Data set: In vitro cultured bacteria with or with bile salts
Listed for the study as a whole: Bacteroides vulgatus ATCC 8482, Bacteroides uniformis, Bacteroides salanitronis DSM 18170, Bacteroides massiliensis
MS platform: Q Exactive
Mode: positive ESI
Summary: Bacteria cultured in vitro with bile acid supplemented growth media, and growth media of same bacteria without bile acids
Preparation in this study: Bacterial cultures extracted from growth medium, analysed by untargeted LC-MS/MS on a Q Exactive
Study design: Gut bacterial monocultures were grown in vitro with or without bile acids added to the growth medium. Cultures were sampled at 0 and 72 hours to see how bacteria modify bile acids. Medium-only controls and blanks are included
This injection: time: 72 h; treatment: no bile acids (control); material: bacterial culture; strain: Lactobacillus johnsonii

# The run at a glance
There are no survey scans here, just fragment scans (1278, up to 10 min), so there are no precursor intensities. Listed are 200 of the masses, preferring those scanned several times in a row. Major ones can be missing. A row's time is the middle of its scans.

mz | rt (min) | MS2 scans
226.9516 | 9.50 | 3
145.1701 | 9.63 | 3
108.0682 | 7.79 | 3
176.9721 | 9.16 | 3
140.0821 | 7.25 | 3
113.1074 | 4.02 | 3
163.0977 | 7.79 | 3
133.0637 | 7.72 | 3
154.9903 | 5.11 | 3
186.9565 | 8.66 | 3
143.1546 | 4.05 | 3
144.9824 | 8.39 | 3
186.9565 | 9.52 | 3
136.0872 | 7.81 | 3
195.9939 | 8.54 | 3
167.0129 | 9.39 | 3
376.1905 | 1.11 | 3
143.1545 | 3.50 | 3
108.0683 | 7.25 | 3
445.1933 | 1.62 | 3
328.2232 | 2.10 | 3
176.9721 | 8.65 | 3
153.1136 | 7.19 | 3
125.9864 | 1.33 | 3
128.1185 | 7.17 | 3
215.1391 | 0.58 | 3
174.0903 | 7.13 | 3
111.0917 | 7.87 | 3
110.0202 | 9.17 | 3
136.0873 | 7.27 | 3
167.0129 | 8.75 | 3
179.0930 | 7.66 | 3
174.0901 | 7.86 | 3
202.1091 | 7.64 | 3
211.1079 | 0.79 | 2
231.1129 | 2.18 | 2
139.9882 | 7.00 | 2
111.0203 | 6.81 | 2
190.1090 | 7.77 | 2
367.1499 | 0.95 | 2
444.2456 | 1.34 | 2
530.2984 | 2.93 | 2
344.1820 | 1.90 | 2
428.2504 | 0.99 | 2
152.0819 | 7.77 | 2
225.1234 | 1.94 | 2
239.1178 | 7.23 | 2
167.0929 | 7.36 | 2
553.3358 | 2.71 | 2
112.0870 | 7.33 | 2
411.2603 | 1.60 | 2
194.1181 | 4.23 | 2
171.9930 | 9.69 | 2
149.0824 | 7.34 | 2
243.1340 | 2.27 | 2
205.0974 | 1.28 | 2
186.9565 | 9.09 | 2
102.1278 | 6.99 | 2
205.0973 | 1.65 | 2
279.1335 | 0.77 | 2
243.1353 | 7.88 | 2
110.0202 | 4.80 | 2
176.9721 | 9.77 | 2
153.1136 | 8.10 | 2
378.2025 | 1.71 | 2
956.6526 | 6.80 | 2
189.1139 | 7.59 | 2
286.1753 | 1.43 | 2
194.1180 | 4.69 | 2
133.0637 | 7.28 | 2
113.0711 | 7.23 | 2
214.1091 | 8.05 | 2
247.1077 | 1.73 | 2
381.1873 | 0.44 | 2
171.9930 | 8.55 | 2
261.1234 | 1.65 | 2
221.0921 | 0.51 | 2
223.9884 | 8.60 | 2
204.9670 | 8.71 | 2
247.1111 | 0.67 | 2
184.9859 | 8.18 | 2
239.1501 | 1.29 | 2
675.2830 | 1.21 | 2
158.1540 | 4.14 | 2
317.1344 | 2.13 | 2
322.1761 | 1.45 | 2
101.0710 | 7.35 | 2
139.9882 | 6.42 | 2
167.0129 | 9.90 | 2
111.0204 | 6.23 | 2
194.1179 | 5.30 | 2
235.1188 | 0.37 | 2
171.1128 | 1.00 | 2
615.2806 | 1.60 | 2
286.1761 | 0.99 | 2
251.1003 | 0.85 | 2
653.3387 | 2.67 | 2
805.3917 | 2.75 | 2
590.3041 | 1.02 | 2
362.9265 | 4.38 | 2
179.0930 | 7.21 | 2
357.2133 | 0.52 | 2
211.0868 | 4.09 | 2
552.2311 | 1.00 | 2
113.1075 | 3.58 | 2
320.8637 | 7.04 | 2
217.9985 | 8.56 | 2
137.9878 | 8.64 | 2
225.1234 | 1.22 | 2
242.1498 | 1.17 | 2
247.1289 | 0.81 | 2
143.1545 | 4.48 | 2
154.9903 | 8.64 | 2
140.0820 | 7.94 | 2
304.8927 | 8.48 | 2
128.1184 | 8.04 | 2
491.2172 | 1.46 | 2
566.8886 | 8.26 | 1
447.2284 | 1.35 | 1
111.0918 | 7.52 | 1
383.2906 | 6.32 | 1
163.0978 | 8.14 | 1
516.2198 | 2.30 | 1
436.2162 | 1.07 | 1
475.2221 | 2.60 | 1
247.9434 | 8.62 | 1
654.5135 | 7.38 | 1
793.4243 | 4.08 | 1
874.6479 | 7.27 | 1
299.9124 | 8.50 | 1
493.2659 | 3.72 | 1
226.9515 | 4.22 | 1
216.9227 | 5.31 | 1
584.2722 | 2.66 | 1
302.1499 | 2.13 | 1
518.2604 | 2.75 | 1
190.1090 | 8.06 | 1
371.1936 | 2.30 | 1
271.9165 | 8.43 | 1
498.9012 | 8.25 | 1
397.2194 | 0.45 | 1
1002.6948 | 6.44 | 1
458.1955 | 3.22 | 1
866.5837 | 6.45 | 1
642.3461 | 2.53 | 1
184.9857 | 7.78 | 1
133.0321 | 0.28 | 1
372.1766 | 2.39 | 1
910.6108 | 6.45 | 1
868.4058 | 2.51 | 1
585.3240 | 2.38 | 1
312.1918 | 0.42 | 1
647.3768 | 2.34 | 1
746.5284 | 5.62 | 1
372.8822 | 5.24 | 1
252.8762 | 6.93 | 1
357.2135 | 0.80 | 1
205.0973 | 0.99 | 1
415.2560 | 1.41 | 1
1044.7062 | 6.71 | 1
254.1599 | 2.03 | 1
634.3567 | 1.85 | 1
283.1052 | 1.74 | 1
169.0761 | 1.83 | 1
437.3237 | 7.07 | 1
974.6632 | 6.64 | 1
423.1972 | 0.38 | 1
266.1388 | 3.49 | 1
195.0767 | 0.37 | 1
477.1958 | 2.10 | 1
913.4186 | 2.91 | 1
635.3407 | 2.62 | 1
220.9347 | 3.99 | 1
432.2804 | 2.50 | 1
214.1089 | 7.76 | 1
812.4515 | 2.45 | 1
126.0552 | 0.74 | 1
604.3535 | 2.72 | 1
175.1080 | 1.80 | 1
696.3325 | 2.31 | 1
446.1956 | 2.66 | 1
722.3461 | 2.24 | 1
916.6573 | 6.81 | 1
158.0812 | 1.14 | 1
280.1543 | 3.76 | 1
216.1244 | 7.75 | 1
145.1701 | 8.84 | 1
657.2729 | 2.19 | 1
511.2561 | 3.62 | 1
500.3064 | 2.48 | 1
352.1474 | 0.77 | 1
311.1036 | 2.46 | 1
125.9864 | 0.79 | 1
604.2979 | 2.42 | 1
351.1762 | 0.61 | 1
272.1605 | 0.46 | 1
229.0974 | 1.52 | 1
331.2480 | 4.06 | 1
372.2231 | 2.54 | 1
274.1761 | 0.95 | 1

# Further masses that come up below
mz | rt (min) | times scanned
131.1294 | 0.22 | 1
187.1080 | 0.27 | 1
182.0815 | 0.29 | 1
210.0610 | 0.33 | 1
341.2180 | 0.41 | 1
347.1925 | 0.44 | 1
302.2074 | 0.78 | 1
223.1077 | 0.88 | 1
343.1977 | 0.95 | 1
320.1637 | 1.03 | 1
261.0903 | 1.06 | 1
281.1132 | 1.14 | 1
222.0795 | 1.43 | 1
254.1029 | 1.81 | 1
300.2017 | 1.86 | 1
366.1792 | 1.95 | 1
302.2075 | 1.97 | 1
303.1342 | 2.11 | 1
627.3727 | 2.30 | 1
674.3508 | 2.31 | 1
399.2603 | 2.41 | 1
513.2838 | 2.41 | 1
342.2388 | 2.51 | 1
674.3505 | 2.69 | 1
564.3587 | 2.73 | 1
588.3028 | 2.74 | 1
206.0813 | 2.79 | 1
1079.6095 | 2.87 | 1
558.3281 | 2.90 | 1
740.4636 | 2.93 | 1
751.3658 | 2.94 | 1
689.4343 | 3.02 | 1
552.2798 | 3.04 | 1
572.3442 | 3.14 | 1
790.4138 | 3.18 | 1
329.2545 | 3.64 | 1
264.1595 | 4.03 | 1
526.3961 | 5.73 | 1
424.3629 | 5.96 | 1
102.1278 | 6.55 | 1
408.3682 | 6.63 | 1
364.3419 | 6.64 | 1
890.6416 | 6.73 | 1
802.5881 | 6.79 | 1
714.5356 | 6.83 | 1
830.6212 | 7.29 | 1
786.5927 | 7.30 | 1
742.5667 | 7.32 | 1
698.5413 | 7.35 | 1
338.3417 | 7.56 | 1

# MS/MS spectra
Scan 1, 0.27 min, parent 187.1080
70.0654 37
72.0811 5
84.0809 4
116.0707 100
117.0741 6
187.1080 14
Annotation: [M+H]+ of C8H14N2O3; probably Alanyl-proline, CC(N)C(=O)N1CCCC1C(=O)O or a near isomer. Class: Carboxylic acids and derivatives.
Fragment ions: 70.0654: C4H8N+; 72.0811: C4H10N+; 116.0707: C5H10NO2+ (C3H5NO lost); 187.1080: C8H15N2O3+ precursor

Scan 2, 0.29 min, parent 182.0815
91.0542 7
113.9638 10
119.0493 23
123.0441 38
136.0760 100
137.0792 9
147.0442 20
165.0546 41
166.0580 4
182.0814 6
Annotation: [M+H]+ of Tyrosine (C9H11NO3); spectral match. NC(Cc1ccc(O)cc1)C(=O)O. Compound class: Carboxylic acids and derivatives.
Fragment ions: 91.0542: C7H7+ (C2H5NO3 lost); 119.0493: C8H7O+ (CH5NO2 lost); 123.0441: C7H7O2+ (C2H5NO lost); 136.0760: C8H10NO+ (CH2O2 lost); 147.0442: C9H7O2+ (H2O + NH3 lost); 165.0546: C9H9O3+ (NH3 lost); 182.0814: C9H12NO3+ precursor

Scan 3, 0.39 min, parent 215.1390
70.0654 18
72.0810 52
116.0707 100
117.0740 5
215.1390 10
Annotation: Putatively Valylproline (C10H18N2O3, [M+H]+): CC(C)C(N)C(=O)N1CCCC1C(=O)O.
Fragment ions: 70.0654: C4H8N+ pyrrolinium (proline/pyrrolidine immonium); 72.0810: C4H10N+ valine immonium; 116.0707: C5H10NO2+ (C5H9NO lost); 215.1390: C10H19N2O3+ precursor

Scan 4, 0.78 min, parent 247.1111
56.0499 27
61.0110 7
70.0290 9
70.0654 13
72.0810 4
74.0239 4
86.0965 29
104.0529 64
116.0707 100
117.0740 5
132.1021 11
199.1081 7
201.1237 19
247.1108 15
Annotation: [M+H]+ of C10H18N2O3S; probably Methionylproline, CSCCC(N)C(=O)N1CCCC1C(=O)O or a near isomer.
Fragment ions: 56.0499: C3H6N+; 61.0110: C2H5S+; 70.0290: C3H4NO+; 70.0654: C4H8N+; 72.0810: C4H10N+; 74.0239: C2H4NO2+; 86.0965: C5H12N+; 104.0529: C4H10NS+; 116.0707: C5H10NO2+; 132.1021: C6H14NO2+; 199.1081: C9H15N2O3+ (CH4S lost); 201.1237: C9H17N2O3+ (CH2S lost); 247.1108: C10H19N2O3S+ precursor

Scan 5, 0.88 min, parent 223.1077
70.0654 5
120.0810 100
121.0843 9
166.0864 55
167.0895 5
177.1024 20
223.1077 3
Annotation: Neutral formula C11H14N2O3 ([M+H]+); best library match Glycyl-L-phenylalanine, SMILES NCC(=O)NC(Cc1ccccc1)C(=O)O.
Fragment ions: 120.0810: C8H10N+ phenylalanine immonium; 166.0864: C9H12NO2+ (C2H3NO lost); 177.1024: C10H13N2O+ (CH2O2 lost); 223.1077: C11H15N2O3+ precursor

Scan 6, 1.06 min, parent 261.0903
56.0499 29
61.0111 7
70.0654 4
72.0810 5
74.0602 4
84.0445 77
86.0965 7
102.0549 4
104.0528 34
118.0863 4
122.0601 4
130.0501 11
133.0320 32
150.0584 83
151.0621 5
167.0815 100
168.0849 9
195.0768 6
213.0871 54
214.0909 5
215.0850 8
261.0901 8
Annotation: C10H16N2O4S, seen as [M+H]+. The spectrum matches PyroGlu-Met, CSCCC(NC(=O)C1CCC(=O)N1)C(=O)O (MSI level 2).
Fragment ions: 84.0445: C4H6NO+; 86.0965: C5H12N+; 102.0549: C4H8NO2+; 104.0528: C4H10NS+; 118.0863: C5H12NO2+; 122.0601: C7H8NO+; 130.0501: C5H8NO3+; 133.0320: C5H9O2S+; 150.0584: C5H12NO2S+; 167.0815: C8H11N2O2+ (C2H6O2S lost); 195.0768: C9H11N2O3+; 213.0871: C9H13N2O4+ (CH4S lost); 215.0850: C9H15N2O2S+ (CH2O2 lost); 261.0901: C10H17N2O4S+ precursor

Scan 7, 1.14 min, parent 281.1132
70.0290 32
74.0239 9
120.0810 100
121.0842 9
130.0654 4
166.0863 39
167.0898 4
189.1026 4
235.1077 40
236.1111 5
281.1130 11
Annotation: [M+H]+ of C13H16N2O5; best candidate, uncertain: beta-aspartyl-phenylalanine, NC(CC(=O)NC(Cc1ccccc1)C(=O)O)C(=O)O.
Fragment ions: 70.0290: C3H4NO+; 74.0239: C2H4NO2+; 120.0810: C8H10N+; 130.0654: C9H8N+; 166.0863: C9H12NO2+; 235.1077: C12H15N2O3+ (CH2O2 lost); 281.1130: C13H17N2O5+ precursor
Chance of each structure for C13H16N2O5 [M+H]+: beta-aspartyl-phenylalanine, NC(CC(=O)NC(Cc1ccccc1)C(=O)O)C(=O)O (62%); Asp-Phe, NC(CC(=O)O)C(=O)NC(Cc1ccccc1)C(=O)O (5%); not listed (33%)

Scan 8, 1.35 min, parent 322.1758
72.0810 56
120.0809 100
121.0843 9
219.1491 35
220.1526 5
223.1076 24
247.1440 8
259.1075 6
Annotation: [M+H]+ of C16H23N3O4; probably Val-Phe-Gly, CC(C)C(N)C(=O)NC(Cc1ccccc1)C(=O)NCC(=O)O or a near isomer. Class: Polypeptides.
Fragment ions: 72.0810: C4H10N+; 120.0809: C8H10N+; 219.1491: C13H19N2O+; 223.1076: C11H15N2O3+ (C5H9NO lost); 247.1440: C14H19N2O2+ (C2H5NO2 lost); 259.1075: C14H15N2O3+

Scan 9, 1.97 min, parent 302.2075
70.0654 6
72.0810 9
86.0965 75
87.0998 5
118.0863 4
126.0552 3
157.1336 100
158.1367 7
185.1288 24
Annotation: Tentatively Ala-Ile-Val, CCC(C)C(NC(=O)C(C)N)C(=O)NC(C(=O)O)C(C)C or a related isomer (C14H27N3O4, [M+H]+).
Fragment ions: 70.0654: C4H8N+; 72.0810: C4H10N+; 86.0965: C5H12N+; 118.0863: C5H12NO2+; 157.1336: C8H17N2O+; 185.1288: C9H17N2O2+

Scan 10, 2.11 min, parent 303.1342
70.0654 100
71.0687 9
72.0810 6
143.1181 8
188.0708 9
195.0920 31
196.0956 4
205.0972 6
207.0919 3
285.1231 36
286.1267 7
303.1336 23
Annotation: [M+H]+ of C16H18N2O4; best candidate, uncertain: Aspergillspin B, OCC(O)C(O)CC(O)c1nccc2c1[nH]c1ccccc12. Class: Harmala alkaloids.
Fragment ions: 70.0654: C4H8N+; 72.0810: C4H10N+; 188.0708: C11H10NO2+; 195.0920: C13H11N2+; 205.0972: C11H13N2O2+ (C5H6O2 lost); 285.1231: C16H17N2O3+ (H2O lost); 303.1336: C16H19N2O4+ precursor
Chance of each structure for C16H18N2O4 [M+H]+: Aspergillspin B, OCC(O)C(O)CC(O)c1nccc2c1[nH]c1ccccc12 (55%); not listed (45%)

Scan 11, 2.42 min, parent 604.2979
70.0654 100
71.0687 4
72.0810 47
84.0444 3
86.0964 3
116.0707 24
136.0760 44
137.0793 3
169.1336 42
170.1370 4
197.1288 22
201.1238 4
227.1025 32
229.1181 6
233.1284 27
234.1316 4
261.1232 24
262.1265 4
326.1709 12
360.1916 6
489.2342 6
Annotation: [M+H]+ of C29H41N5O9; probably beta-casochemotide-1, CC(C)C(NC(=O)C1CCCN1C(=O)C(N)Cc1ccc(O)cc1)C(=O)NC(CCC(=O)O)C(=O)N1CCCC1C(=O)O or a near isomer.
Fragment ions: 70.0654: C4H8N+; 72.0810: C4H10N+; 116.0707: C5H10NO2+; 136.0760: C8H10NO+; 169.1336: C9H17N2O+; 197.1288: C10H17N2O2+; 201.1238: C9H17N2O3+; 227.1025: C10H15N2O4+; 229.1181: C10H17N2O4+; 233.1284: C13H17N2O2+; 261.1232: C14H17N2O3+; 326.1709: C15H24N3O5+; 360.1916: C19H26N3O4+; 489.2342: C24H33N4O7+

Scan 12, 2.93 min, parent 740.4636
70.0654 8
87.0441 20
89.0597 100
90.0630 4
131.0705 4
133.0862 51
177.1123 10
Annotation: [M+NH4]+ of C32H66O17, probably HO-PEG16-OH, OCCOCCOCCOCCOCCOCCOCCOCCOCCOCCOCCOCCOCCOCCOCCOCCO.
Fragment ions: 87.0441: C4H7O2+; 89.0597: C4H9O2+; 131.0705: C6H11O3+; 133.0862: C6H13O3+; 177.1123: C8H17O4+
Chance of each structure for C32H66O17 [M+NH4]+: HO-PEG16-OH, OCCOCCOCCOCCOCCOCCOCCOCCOCCOCCOCCOCCOCCOCCOCCOCCO (84%); not listed (16%)

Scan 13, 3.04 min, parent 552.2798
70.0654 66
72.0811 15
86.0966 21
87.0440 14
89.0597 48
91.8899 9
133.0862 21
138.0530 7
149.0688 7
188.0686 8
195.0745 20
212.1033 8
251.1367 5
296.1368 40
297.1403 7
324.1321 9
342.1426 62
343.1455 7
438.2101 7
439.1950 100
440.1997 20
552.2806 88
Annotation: Tentatively CCC(C)C(NC(=O)C1CCCN1C(=O)C(Cc1ccccc1)NC(=O)C1CCCN1C(=O)CN)C(=O)O or a related isomer (C27H39N5O6, [M+Na]+).
Fragment ions: 70.0654: C4H8N+; 72.0811: C4H10N+; 86.0966: C5H12N+; 87.0440: C4H7O2+; 138.0530: C5H9NNaO2+; 149.0688: C6H10N2NaO+; 188.0686: C9H11NNaO2+; 195.0745: C7H12N2NaO3+; 212.1033: C9H14N3O3+; 251.1367: C11H20N2NaO3+; 296.1368: C15H19N3NaO2+; 324.1321: C16H19N3NaO3+; 342.1426: C16H21N3NaO4+; 438.2101: C21H29N5NaO4+; 439.1950: C21H28N4NaO5+; 552.2806: C27H39N5NaO6+ precursor
Chance of each structure for C27H39N5O6 [M+Na]+: CCC(C)C(NC(=O)C1CCCN1C(=O)C(Cc1ccccc1)NC(=O)C1CCCN1C(=O)CN)C(=O)O (14%); CC(C)CC(NC(=O)C1CCCN1C(=O)C(Cc1ccccc1)NC(=O)C1CCCN1C(=O)CN)C(=O)O (6%); not listed (80%)

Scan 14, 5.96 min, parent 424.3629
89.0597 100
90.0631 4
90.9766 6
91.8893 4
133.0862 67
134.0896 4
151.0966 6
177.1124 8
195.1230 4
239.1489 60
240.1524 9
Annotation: [M+NH4]+ of C22H46O6; probably Laureth-5, CCCCCCCCCCCCOCCOCCOCCOCCOCCO or a near isomer. Class: Organooxygen compounds.
Fragment ions: 151.0966: C6H15O4+; 195.1230: C8H19O5+; 239.1489: C10H23O6+
Chance of each structure for C22H46O6 [M+NH4]+: Laureth-5, CCCCCCCCCCCCOCCOCCOCCOCCOCCO (49%); CCCCCCCCCCC(C)OCCOCCOCCOCCOCCO (17%); CCCCCCCCCC(CC)OCCOCCOCCOCCOCCO (9%); CCCCCCCC(CCCC)OCCOCCOCCOCCOCCO (4%); not listed (21%)

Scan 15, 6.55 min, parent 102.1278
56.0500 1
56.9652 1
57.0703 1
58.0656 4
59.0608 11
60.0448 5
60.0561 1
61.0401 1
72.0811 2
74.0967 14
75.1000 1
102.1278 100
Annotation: [M+H]+ of C6H15N, probably Triethylamine, CCN(CC)CC. Class: Organonitrogen compounds.
Fragment ions: 57.0703: C4H9+ (C2H7N lost); 58.0656: C3H8N+ (C3H8 lost); 72.0811: C4H10N+ (C2H6 lost); 74.0967: C4H12N+ (C2H4 lost); 102.1278: C6H16N+ precursor
Chance of each structure for C6H15N [M+H]+: Triethylamine, CCN(CC)CC (80%); not listed (20%)

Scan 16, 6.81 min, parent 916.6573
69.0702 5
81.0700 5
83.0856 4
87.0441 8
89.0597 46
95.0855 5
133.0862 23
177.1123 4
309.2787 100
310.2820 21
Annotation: [M+NH4]+ of C46H90O16; probably CCCCCCCCC=CCCCCCCCC(=O)OCCOCCOCCOCCOCCOCCOCCOCCOCCOCCOCCOCCOCCOCCO or a near isomer.
Fragment ions: 69.0702: C5H9+; 81.0700: C6H9+; 87.0441: C4H7O2+; 89.0597: C4H9O2+; 95.0855: C7H11+; 133.0862: C6H13O3+; 177.1123: C8H17O4+; 309.2787: C20H37O2+

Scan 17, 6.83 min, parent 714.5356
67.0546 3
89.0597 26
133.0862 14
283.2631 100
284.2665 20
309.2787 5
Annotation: [M+NH4]+ of C36H72O12; probably CCCCCCCCCCCCCCCC(=O)OCCOCCOCCOCCOCCOCCOCCOCCOCCOCCO or a near isomer. Class: Fatty Acyls.
Fragment ions: 89.0597: C4H9O2+; 133.0862: C6H13O3+; 283.2631: C18H35O2+; 309.2787: C20H37O2+

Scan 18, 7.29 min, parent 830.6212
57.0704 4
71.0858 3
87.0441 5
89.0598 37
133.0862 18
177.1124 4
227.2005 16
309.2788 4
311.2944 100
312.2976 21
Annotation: [M+NH4]+ of C42H84O14; probably CCCCCCCCCCCCCCCCCC(=O)OCCOCCOCCOCCOCCOCCOCCOCCOCCOCCOCCOCCO or a near isomer. Class: Fatty Acyls.
Fragment ions: 87.0441: C4H7O2+; 89.0598: C4H9O2+; 133.0862: C6H13O3+; 227.2005: C14H27O2+; 309.2788: C20H37O2+; 311.2944: C20H39O2+

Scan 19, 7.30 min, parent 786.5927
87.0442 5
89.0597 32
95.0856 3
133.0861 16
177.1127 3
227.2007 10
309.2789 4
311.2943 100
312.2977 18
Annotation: Tentatively CCCCCCCCCCCCCCCCCC(=O)OCCOCCOCCOCCOCCOCCOCCOCCOCCOCCOCCO or a related isomer (C40H80O13, [M+NH4]+). Class: Fatty Acyls.
Fragment ions: 87.0442: C4H7O2+; 89.0597: C4H9O2+; 133.0861: C6H13O3+; 227.2007: C14H27O2+; 309.2789: C20H37O2+; 311.2943: C20H39O2+

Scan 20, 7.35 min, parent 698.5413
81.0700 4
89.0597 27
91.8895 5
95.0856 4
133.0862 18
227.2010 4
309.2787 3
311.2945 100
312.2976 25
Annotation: [M+NH4]+ of C36H72O11; probably CCCCCCCCCCCCCCCCCC(=O)OCCOCCOCCOCCOCCOCCOCCOCCOCCO or a near isomer.
Fragment ions: 89.0597: C4H9O2+; 133.0862: C6H13O3+; 311.2945: C20H39O2+

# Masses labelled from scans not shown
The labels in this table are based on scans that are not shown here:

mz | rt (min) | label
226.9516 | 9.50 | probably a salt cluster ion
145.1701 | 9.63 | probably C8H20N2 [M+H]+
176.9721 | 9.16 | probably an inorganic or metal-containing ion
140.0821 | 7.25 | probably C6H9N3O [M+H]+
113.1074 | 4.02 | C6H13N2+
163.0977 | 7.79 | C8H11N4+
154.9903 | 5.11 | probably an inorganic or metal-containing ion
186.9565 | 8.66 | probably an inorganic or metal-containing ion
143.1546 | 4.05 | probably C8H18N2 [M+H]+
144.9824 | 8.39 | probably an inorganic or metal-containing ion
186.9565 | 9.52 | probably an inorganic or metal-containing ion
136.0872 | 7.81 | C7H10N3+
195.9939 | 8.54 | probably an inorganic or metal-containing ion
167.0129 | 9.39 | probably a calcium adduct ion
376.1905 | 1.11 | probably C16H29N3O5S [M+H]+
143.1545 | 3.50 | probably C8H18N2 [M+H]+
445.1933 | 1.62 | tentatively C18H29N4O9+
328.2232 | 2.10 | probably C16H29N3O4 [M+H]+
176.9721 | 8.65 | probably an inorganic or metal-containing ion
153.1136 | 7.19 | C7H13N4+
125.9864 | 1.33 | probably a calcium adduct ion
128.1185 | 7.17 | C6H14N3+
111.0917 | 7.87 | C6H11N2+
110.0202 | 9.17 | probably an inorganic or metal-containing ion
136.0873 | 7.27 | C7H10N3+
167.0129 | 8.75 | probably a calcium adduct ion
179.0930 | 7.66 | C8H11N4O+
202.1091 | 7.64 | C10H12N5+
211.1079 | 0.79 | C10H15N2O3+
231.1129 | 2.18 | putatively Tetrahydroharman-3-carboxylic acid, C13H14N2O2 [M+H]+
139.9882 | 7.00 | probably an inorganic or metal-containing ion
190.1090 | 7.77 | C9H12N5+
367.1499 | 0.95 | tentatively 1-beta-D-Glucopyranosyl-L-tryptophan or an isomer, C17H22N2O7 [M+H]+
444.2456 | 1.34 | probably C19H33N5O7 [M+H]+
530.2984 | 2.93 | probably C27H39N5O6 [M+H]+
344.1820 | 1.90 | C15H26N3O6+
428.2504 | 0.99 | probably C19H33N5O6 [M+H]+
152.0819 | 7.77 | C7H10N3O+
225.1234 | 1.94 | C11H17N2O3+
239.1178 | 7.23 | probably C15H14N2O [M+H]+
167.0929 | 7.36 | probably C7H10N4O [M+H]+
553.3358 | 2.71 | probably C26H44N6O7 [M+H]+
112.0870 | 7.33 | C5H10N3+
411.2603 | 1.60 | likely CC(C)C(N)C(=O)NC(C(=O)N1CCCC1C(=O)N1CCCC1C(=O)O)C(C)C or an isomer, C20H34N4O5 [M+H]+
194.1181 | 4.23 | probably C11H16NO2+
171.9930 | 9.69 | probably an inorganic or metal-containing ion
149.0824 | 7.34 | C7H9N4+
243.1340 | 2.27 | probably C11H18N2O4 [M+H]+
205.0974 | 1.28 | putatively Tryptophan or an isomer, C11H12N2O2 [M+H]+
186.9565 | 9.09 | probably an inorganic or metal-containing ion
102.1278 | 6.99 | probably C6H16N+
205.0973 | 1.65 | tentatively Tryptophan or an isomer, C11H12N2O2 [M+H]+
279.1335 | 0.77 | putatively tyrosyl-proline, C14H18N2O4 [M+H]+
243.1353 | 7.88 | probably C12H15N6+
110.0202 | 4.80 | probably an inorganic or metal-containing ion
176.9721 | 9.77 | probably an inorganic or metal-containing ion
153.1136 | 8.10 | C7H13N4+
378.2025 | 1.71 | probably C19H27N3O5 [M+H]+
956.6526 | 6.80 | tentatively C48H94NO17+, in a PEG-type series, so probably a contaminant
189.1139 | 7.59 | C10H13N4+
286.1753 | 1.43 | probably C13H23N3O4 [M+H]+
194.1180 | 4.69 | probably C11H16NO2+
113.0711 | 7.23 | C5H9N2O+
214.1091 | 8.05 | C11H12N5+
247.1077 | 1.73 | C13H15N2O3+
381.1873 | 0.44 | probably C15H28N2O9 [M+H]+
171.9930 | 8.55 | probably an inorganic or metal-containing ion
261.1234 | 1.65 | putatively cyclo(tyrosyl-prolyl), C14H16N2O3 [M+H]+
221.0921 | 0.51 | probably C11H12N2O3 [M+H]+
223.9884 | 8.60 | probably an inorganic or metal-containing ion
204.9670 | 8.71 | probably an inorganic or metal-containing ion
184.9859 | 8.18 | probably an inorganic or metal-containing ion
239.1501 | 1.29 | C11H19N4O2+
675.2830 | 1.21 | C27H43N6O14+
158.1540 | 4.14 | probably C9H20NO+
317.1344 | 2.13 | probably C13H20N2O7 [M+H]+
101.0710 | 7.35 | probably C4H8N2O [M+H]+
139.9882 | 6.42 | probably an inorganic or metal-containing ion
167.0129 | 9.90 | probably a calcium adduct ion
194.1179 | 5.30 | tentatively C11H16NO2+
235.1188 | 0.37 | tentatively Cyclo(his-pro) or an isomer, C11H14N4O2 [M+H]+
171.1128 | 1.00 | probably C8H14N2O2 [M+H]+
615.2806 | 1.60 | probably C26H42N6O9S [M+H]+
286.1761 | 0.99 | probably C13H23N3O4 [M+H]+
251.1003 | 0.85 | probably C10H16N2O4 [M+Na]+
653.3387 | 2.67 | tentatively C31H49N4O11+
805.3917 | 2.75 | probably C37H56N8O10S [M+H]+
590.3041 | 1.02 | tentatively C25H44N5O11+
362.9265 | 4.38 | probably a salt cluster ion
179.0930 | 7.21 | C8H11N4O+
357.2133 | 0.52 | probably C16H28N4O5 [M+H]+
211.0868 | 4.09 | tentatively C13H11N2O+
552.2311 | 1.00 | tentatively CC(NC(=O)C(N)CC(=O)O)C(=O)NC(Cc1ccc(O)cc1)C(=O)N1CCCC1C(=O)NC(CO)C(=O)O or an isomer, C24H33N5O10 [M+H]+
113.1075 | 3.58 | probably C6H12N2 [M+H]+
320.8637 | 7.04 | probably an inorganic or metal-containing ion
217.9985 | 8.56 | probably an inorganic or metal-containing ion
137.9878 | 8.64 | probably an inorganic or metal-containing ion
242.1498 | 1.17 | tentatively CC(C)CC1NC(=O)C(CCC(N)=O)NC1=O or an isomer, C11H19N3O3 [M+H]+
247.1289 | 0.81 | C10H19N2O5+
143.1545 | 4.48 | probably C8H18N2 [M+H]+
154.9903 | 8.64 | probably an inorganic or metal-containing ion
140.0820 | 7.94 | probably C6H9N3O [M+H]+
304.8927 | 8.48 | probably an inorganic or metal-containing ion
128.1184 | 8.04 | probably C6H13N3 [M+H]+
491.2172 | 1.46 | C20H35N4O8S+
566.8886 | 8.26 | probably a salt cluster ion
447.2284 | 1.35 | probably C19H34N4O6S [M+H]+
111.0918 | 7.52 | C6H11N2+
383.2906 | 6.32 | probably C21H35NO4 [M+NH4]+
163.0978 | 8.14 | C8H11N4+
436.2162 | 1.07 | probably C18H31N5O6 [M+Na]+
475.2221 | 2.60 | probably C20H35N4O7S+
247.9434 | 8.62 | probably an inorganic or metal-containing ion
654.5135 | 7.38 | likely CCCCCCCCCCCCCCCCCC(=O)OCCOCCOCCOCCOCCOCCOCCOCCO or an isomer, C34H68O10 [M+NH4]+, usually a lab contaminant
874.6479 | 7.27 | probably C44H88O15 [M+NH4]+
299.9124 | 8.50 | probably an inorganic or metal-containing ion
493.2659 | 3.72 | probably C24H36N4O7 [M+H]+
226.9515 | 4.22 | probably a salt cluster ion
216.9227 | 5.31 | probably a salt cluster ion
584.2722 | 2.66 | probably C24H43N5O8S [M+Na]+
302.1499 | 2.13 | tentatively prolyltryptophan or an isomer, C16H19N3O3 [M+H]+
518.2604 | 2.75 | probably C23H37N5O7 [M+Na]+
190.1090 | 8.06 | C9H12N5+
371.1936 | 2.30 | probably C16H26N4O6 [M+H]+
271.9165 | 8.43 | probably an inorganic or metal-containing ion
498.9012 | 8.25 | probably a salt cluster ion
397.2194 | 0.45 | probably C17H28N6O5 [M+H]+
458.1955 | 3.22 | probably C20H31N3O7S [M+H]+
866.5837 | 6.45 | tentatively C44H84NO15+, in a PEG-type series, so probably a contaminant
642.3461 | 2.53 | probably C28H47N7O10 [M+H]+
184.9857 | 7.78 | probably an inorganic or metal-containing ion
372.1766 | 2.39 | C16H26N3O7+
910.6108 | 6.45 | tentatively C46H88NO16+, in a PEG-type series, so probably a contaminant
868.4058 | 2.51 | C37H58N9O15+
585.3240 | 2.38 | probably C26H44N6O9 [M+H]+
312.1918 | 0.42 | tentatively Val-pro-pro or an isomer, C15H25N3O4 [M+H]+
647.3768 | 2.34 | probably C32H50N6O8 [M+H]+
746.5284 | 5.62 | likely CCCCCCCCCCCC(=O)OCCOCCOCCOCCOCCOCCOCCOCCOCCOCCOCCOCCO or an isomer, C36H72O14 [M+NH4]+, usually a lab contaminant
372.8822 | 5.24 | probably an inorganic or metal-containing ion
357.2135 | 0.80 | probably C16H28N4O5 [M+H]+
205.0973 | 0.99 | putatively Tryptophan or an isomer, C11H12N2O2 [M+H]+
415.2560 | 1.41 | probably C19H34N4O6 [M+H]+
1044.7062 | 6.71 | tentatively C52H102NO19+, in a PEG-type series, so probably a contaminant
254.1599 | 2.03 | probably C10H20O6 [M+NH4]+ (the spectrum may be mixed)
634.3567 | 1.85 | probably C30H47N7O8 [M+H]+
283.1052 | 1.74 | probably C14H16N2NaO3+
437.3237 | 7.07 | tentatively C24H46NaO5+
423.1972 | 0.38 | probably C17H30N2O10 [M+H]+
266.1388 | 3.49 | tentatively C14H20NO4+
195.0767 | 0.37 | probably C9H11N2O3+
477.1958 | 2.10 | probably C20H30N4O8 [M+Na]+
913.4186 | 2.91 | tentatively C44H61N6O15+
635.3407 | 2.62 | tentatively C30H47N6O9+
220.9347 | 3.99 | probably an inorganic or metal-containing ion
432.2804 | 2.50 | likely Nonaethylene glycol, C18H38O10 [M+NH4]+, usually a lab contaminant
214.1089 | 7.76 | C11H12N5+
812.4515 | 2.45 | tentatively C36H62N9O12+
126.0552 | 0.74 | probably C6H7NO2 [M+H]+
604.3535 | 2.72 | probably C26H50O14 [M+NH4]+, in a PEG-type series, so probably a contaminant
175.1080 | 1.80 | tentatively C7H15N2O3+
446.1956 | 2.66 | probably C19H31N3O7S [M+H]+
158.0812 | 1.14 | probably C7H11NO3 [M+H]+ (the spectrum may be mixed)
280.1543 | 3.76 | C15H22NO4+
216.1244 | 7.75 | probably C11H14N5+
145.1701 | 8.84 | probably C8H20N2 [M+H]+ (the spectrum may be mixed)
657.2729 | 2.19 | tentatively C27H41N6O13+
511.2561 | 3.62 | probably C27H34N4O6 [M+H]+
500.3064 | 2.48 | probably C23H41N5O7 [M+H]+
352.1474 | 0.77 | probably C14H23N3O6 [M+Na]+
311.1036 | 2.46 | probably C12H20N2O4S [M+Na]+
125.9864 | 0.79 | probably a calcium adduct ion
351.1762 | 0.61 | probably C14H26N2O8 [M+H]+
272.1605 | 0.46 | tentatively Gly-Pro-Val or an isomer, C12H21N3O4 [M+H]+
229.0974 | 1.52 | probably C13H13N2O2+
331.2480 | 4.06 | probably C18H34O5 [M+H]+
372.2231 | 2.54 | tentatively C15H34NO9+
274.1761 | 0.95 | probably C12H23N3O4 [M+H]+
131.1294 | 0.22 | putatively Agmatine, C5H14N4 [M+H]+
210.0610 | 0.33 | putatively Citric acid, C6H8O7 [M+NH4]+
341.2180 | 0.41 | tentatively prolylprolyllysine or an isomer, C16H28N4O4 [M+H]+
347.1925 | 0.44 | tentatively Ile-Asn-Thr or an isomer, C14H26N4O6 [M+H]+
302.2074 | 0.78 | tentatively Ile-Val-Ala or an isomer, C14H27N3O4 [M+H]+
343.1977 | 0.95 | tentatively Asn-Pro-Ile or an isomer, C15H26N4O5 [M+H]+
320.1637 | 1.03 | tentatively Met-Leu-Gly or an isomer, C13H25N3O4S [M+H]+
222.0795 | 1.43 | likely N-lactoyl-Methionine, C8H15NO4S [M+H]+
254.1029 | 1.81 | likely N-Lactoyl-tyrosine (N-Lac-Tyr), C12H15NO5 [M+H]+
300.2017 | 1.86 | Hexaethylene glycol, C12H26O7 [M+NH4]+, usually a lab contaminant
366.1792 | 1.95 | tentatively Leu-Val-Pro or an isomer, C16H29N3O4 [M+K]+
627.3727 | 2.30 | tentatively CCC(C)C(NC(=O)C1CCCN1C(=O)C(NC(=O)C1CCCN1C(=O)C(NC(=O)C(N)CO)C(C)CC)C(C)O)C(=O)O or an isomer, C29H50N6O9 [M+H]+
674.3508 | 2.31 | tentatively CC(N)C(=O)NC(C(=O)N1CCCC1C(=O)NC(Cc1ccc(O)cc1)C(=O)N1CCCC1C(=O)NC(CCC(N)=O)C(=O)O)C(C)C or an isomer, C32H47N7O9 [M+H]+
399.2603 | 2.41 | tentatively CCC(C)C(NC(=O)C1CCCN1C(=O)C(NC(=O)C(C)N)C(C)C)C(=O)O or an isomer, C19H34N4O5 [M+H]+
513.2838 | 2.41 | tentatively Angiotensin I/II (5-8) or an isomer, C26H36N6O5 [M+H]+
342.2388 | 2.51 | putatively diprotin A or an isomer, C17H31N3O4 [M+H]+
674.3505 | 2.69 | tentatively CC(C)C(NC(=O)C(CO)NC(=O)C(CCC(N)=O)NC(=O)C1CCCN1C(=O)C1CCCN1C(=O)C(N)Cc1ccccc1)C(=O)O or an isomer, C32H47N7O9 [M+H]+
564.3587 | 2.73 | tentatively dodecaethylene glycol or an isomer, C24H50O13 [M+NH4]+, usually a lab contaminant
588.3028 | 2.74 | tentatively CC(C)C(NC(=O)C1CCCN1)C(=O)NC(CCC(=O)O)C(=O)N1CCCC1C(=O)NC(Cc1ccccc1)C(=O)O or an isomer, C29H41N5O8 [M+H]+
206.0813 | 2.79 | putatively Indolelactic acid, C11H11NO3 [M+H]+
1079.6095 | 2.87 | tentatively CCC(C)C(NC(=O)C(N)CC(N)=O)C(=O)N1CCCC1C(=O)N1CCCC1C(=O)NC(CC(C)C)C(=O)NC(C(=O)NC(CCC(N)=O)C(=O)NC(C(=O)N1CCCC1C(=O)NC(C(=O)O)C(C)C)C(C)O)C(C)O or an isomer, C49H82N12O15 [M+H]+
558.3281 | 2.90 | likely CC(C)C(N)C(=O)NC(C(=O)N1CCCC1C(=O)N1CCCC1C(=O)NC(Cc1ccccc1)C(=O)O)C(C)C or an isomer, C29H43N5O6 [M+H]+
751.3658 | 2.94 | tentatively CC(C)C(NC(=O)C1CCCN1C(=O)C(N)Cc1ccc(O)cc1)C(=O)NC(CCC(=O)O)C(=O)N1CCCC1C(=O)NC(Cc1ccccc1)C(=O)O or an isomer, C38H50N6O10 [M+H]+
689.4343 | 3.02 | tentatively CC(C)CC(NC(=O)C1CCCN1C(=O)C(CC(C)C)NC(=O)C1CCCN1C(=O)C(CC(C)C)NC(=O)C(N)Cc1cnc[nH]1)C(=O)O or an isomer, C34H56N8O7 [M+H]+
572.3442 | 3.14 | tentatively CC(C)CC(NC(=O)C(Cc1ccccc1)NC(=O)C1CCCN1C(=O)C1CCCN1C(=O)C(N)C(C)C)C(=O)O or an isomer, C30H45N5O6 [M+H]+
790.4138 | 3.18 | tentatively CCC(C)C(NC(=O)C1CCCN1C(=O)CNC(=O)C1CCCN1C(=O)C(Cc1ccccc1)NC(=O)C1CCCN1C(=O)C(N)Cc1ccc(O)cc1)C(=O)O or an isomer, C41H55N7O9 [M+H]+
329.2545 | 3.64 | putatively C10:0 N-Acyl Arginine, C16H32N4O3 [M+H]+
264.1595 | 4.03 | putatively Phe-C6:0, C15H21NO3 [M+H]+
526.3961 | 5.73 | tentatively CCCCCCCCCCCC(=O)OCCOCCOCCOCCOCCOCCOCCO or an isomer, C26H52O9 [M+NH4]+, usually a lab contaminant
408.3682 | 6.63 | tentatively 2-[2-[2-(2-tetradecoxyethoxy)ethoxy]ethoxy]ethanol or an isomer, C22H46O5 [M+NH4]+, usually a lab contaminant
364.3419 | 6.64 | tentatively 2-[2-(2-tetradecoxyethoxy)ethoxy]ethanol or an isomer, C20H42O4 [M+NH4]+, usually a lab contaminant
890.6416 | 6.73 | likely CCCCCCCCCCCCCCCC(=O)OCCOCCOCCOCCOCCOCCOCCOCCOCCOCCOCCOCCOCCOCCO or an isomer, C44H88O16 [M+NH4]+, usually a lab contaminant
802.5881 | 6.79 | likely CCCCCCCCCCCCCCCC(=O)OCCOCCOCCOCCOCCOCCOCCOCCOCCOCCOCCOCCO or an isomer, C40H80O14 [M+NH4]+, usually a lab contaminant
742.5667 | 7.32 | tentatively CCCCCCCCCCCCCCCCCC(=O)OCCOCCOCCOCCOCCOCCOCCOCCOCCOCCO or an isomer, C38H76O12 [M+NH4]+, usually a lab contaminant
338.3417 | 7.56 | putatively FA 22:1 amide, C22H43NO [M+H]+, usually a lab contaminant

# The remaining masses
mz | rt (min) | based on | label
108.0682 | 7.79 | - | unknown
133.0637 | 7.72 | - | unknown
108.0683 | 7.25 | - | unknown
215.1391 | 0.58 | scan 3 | putatively Valylproline, C10H18N2O3 [M+H]+
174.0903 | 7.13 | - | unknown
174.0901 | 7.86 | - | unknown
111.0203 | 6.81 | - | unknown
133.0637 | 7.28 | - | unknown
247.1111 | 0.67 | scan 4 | likely Methionylproline or an isomer, C10H18N2O3S [M+H]+
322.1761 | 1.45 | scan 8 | likely Val-Phe-Gly or an isomer, C16H23N3O4 [M+H]+
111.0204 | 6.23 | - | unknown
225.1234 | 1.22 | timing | probably [M+H-NH3]+ of the molecule that gives 242.1498 (tentatively CC(C)CC1NC(=O)C(CCC(N)=O)NC1=O or an isomer)
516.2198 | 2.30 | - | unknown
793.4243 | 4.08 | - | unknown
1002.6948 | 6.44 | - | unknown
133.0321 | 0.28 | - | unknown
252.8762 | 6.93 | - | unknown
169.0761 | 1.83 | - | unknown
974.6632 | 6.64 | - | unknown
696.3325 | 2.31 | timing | probably [M+Na]+ of the molecule that gives 674.3508 (C32H47N7O9)
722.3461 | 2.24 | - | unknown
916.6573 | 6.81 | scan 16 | likely CCCCCCCCC=CCCCCCCCC(=O)OCCOCCOCCOCCOCCOCCOCCOCCOCCOCCOCCOCCOCCOCCO or an isomer, C46H90O16 [M+NH4]+, usually a lab contaminant
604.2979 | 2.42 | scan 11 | likely beta-casochemotide-1 or an isomer, C29H41N5O9 [M+H]+
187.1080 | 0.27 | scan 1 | likely Alanyl-proline or an isomer, C8H14N2O3 [M+H]+
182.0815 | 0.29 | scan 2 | putatively Tyrosine, C9H11NO3 [M+H]+
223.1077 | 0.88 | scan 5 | putatively Glycyl-L-phenylalanine, C11H14N2O3 [M+H]+
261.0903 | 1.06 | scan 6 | putatively PyroGlu-Met, C10H16N2O4S [M+H]+
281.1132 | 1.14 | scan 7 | tentatively beta-aspartyl-phenylalanine, C13H16N2O5 [M+H]+
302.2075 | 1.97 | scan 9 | tentatively Ala-Ile-Val or an isomer, C14H27N3O4 [M+H]+
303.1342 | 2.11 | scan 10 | tentatively Aspergillspin B, C16H18N2O4 [M+H]+
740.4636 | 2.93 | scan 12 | likely HO-PEG16-OH, C32H66O17 [M+NH4]+, usually a lab contaminant
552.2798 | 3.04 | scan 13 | tentatively CCC(C)C(NC(=O)C1CCCN1C(=O)C(Cc1ccccc1)NC(=O)C1CCCN1C(=O)CN)C(=O)O or an isomer, C27H39N5O6 [M+Na]+
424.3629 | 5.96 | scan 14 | likely Laureth-5 or an isomer, C22H46O6 [M+NH4]+, usually a lab contaminant
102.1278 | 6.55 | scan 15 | likely Triethylamine, C6H15N [M+H]+, usually a lab contaminant
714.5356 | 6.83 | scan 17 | likely CCCCCCCCCCCCCCCC(=O)OCCOCCOCCOCCOCCOCCOCCOCCOCCOCCO or an isomer, C36H72O12 [M+NH4]+, usually a lab contaminant
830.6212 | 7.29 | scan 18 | likely CCCCCCCCCCCCCCCCCC(=O)OCCOCCOCCOCCOCCOCCOCCOCCOCCOCCOCCOCCO or an isomer, C42H84O14 [M+NH4]+, usually a lab contaminant
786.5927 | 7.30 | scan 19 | tentatively CCCCCCCCCCCCCCCCCC(=O)OCCOCCOCCOCCOCCOCCOCCOCCOCCOCCOCCO or an isomer, C40H80O13 [M+NH4]+, usually a lab contaminant
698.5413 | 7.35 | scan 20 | likely CCCCCCCCCCCCCCCCCC(=O)OCCOCCOCCOCCOCCOCCOCCOCCOCCO or an isomer, C36H72O11 [M+NH4]+, usually a lab contaminant

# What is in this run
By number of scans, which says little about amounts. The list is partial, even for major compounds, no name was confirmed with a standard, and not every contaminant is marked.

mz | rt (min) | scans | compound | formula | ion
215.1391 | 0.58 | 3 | putatively Valylproline | C10H18N2O3 | [M+H]+
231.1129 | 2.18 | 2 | putatively Tetrahydroharman-3-carboxylic acid | C13H14N2O2 | [M+H]+
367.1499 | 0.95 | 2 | tentatively 1-beta-D-Glucopyranosyl-L-tryptophan or an isomer | C17H22N2O7 | [M+H]+
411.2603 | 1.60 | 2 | likely CC(C)C(N)C(=O)NC(C(=O)N1CCCC1C(=O)N1CCCC1C(=O)O)C(C)C or an isomer | C20H34N4O5 | [M+H]+
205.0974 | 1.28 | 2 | putatively Tryptophan or an isomer | C11H12N2O2 | [M+H]+
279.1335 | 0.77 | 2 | putatively tyrosyl-proline | C14H18N2O4 | [M+H]+
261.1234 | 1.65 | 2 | putatively cyclo(tyrosyl-prolyl) | C14H16N2O3 | [M+H]+
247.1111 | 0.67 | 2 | likely Methionylproline or an isomer | C10H18N2O3S | [M+H]+
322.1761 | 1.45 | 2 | likely Val-Phe-Gly or an isomer | C16H23N3O4 | [M+H]+
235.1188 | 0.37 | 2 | tentatively Cyclo(his-pro) or an isomer | C11H14N4O2 | [M+H]+
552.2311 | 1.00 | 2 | tentatively CC(NC(=O)C(N)CC(=O)O)C(=O)NC(Cc1ccc(O)cc1)C(=O)N1CCCC1C(=O)NC(CO)C(=O)O or an isomer | C24H33N5O10 | [M+H]+
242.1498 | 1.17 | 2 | tentatively CC(C)CC1NC(=O)C(CCC(N)=O)NC1=O or an isomer | C11H19N3O3 | [M+H]+
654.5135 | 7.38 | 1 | likely CCCCCCCCCCCCCCCCCC(=O)OCCOCCOCCOCCOCCOCCOCCOCCO or an isomer, usually a lab contaminant | C34H68O10 | [M+NH4]+
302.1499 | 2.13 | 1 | tentatively prolyltryptophan or an isomer | C16H19N3O3 | [M+H]+
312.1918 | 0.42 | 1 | tentatively Val-pro-pro or an isomer | C15H25N3O4 | [M+H]+
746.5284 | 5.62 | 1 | likely CCCCCCCCCCCC(=O)OCCOCCOCCOCCOCCOCCOCCOCCOCCOCCOCCOCCO or an isomer, usually a lab contaminant | C36H72O14 | [M+NH4]+
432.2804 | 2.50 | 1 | likely Nonaethylene glycol, usually a lab contaminant | C18H38O10 | [M+NH4]+
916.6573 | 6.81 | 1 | likely CCCCCCCCC=CCCCCCCCC(=O)OCCOCCOCCOCCOCCOCCOCCOCCOCCOCCOCCOCCOCCOCCO or an isomer, usually a lab contaminant | C46H90O16 | [M+NH4]+
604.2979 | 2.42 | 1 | likely beta-casochemotide-1 or an isomer | C29H41N5O9 | [M+H]+
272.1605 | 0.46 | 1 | tentatively Gly-Pro-Val or an isomer | C12H21N3O4 | [M+H]+
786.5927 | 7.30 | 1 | tentatively CCCCCCCCCCCCCCCCCC(=O)OCCOCCOCCOCCOCCOCCOCCOCCOCCOCCOCCO or an isomer, usually a lab contaminant | C40H80O13 | [M+NH4]+
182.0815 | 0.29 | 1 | putatively Tyrosine | C9H11NO3 | [M+H]+
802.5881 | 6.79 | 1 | likely CCCCCCCCCCCCCCCC(=O)OCCOCCOCCOCCOCCOCCOCCOCCOCCOCCOCCOCCO or an isomer, usually a lab contaminant | C40H80O14 | [M+NH4]+
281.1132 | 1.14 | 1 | tentatively beta-aspartyl-phenylalanine | C13H16N2O5 | [M+H]+
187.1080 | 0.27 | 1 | likely Alanyl-proline or an isomer | C8H14N2O3 | [M+H]+
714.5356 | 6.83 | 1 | likely CCCCCCCCCCCCCCCC(=O)OCCOCCOCCOCCOCCOCCOCCOCCOCCOCCO or an isomer, usually a lab contaminant | C36H72O12 | [M+NH4]+
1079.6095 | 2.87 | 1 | tentatively CCC(C)C(NC(=O)C(N)CC(N)=O)C(=O)N1CCCC1C(=O)N1CCCC1C(=O)NC(CC(C)C)C(=O)NC(C(=O)NC(CCC(N)=O)C(=O)NC(C(=O)N1CCCC1C(=O)NC(C(=O)O)C(C)C)C(C)O)C(C)O or an isomer | C49H82N12O15 | [M+H]+
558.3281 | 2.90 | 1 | likely CC(C)C(N)C(=O)NC(C(=O)N1CCCC1C(=O)N1CCCC1C(=O)NC(Cc1ccccc1)C(=O)O)C(C)C or an isomer | C29H43N5O6 | [M+H]+
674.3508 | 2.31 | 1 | tentatively CC(N)C(=O)NC(C(=O)N1CCCC1C(=O)NC(Cc1ccc(O)cc1)C(=O)N1CCCC1C(=O)NC(CCC(N)=O)C(=O)O)C(C)C or an isomer | C32H47N7O9 | [M+H]+
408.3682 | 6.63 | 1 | tentatively 2-[2-[2-(2-tetradecoxyethoxy)ethoxy]ethoxy]ethanol or an isomer, usually a lab contaminant | C22H46O5 | [M+NH4]+
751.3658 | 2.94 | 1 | tentatively CC(C)C(NC(=O)C1CCCN1C(=O)C(N)Cc1ccc(O)cc1)C(=O)NC(CCC(=O)O)C(=O)N1CCCC1C(=O)NC(Cc1ccccc1)C(=O)O or an isomer | C38H50N6O10 | [M+H]+
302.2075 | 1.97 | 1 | tentatively Ala-Ile-Val or an isomer | C14H27N3O4 | [M+H]+
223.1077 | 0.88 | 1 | putatively Glycyl-L-phenylalanine | C11H14N2O3 | [M+H]+
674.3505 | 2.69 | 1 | tentatively CC(C)C(NC(=O)C(CO)NC(=O)C(CCC(N)=O)NC(=O)C1CCCN1C(=O)C1CCCN1C(=O)C(N)Cc1ccccc1)C(=O)O or an isomer | C32H47N7O9 | [M+H]+
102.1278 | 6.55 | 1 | likely Triethylamine, usually a lab contaminant | C6H15N | [M+H]+
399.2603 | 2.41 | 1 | tentatively CCC(C)C(NC(=O)C1CCCN1C(=O)C(NC(=O)C(C)N)C(C)C)C(=O)O or an isomer | C19H34N4O5 | [M+H]+
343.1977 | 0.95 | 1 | tentatively Asn-Pro-Ile or an isomer | C15H26N4O5 | [M+H]+
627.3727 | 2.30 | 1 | tentatively CCC(C)C(NC(=O)C1CCCN1C(=O)C(NC(=O)C1CCCN1C(=O)C(NC(=O)C(N)CO)C(C)CC)C(C)O)C(=O)O or an isomer | C29H50N6O9 | [M+H]+
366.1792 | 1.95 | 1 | tentatively Leu-Val-Pro or an isomer | C16H29N3O4 | [M+K]+
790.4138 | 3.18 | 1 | tentatively CCC(C)C(NC(=O)C1CCCN1C(=O)CNC(=O)C1CCCN1C(=O)C(Cc1ccccc1)NC(=O)C1CCCN1C(=O)C(N)Cc1ccc(O)cc1)C(=O)O or an isomer | C41H55N7O9 | [M+H]+
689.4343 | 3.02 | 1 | tentatively CC(C)CC(NC(=O)C1CCCN1C(=O)C(CC(C)C)NC(=O)C1CCCN1C(=O)C(CC(C)C)NC(=O)C(N)Cc1cnc[nH]1)C(=O)O or an isomer | C34H56N8O7 | [M+H]+
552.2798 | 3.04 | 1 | tentatively CCC(C)C(NC(=O)C1CCCN1C(=O)C(Cc1ccccc1)NC(=O)C1CCCN1C(=O)CN)C(=O)O or an isomer | C27H39N5O6 | [M+Na]+
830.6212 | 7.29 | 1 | likely CCCCCCCCCCCCCCCCCC(=O)OCCOCCOCCOCCOCCOCCOCCOCCOCCOCCOCCOCCO or an isomer, usually a lab contaminant | C42H84O14 | [M+NH4]+
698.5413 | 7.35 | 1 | likely CCCCCCCCCCCCCCCCCC(=O)OCCOCCOCCOCCOCCOCCOCCOCCOCCO or an isomer, usually a lab contaminant | C36H72O11 | [M+NH4]+
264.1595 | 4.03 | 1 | putatively Phe-C6:0 | C15H21NO3 | [M+H]+
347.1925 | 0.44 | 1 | tentatively Ile-Asn-Thr or an isomer | C14H26N4O6 | [M+H]+
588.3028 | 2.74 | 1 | tentatively CC(C)C(NC(=O)C1CCCN1)C(=O)NC(CCC(=O)O)C(=O)N1CCCC1C(=O)NC(Cc1ccccc1)C(=O)O or an isomer | C29H41N5O8 | [M+H]+
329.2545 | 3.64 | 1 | putatively C10:0 N-Acyl Arginine | C16H32N4O3 | [M+H]+
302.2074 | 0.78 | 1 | tentatively Ile-Val-Ala or an isomer | C14H27N3O4 | [M+H]+
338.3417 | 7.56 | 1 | putatively FA 22:1 amide, usually a lab contaminant | C22H43NO | [M+H]+
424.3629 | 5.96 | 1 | likely Laureth-5 or an isomer, usually a lab contaminant | C22H46O6 | [M+NH4]+
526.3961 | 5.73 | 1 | tentatively CCCCCCCCCCCC(=O)OCCOCCOCCOCCOCCOCCOCCO or an isomer, usually a lab contaminant | C26H52O9 | [M+NH4]+
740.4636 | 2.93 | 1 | likely HO-PEG16-OH, usually a lab contaminant | C32H66O17 | [M+NH4]+
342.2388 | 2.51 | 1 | putatively diprotin A or an isomer | C17H31N3O4 | [M+H]+
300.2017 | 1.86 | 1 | Hexaethylene glycol, usually a lab contaminant | C12H26O7 | [M+NH4]+
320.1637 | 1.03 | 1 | tentatively Met-Leu-Gly or an isomer | C13H25N3O4S | [M+H]+
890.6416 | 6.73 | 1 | likely CCCCCCCCCCCCCCCC(=O)OCCOCCOCCOCCOCCOCCOCCOCCOCCOCCOCCOCCOCCOCCO or an isomer, usually a lab contaminant | C44H88O16 | [M+NH4]+
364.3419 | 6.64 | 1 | tentatively 2-[2-(2-tetradecoxyethoxy)ethoxy]ethanol or an isomer, usually a lab contaminant | C20H42O4 | [M+NH4]+
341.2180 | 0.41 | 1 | tentatively prolylprolyllysine or an isomer | C16H28N4O4 | [M+H]+
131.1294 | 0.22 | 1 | putatively Agmatine | C5H14N4 | [M+H]+
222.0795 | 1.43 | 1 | likely N-lactoyl-Methionine | C8H15NO4S | [M+H]+
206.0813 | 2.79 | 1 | putatively Indolelactic acid | C11H11NO3 | [M+H]+
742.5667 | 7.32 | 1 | tentatively CCCCCCCCCCCCCCCCCC(=O)OCCOCCOCCOCCOCCOCCOCCOCCOCCOCCO or an isomer, usually a lab contaminant | C38H76O12 | [M+NH4]+
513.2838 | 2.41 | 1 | tentatively Angiotensin I/II (5-8) or an isomer | C26H36N6O5 | [M+H]+
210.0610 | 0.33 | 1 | putatively Citric acid | C6H8O7 | [M+NH4]+
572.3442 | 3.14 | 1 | tentatively CC(C)CC(NC(=O)C(Cc1ccccc1)NC(=O)C1CCCN1C(=O)C1CCCN1C(=O)C(N)C(C)C)C(=O)O or an isomer | C30H45N5O6 | [M+H]+
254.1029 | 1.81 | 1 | likely N-Lactoyl-tyrosine (N-Lac-Tyr) | C12H15NO5 | [M+H]+
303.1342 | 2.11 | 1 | tentatively Aspergillspin B | C16H18N2O4 | [M+H]+
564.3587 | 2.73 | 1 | tentatively dodecaethylene glycol or an isomer, usually a lab contaminant | C24H50O13 | [M+NH4]+
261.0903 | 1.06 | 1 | putatively PyroGlu-Met | C10H16N2O4S | [M+H]+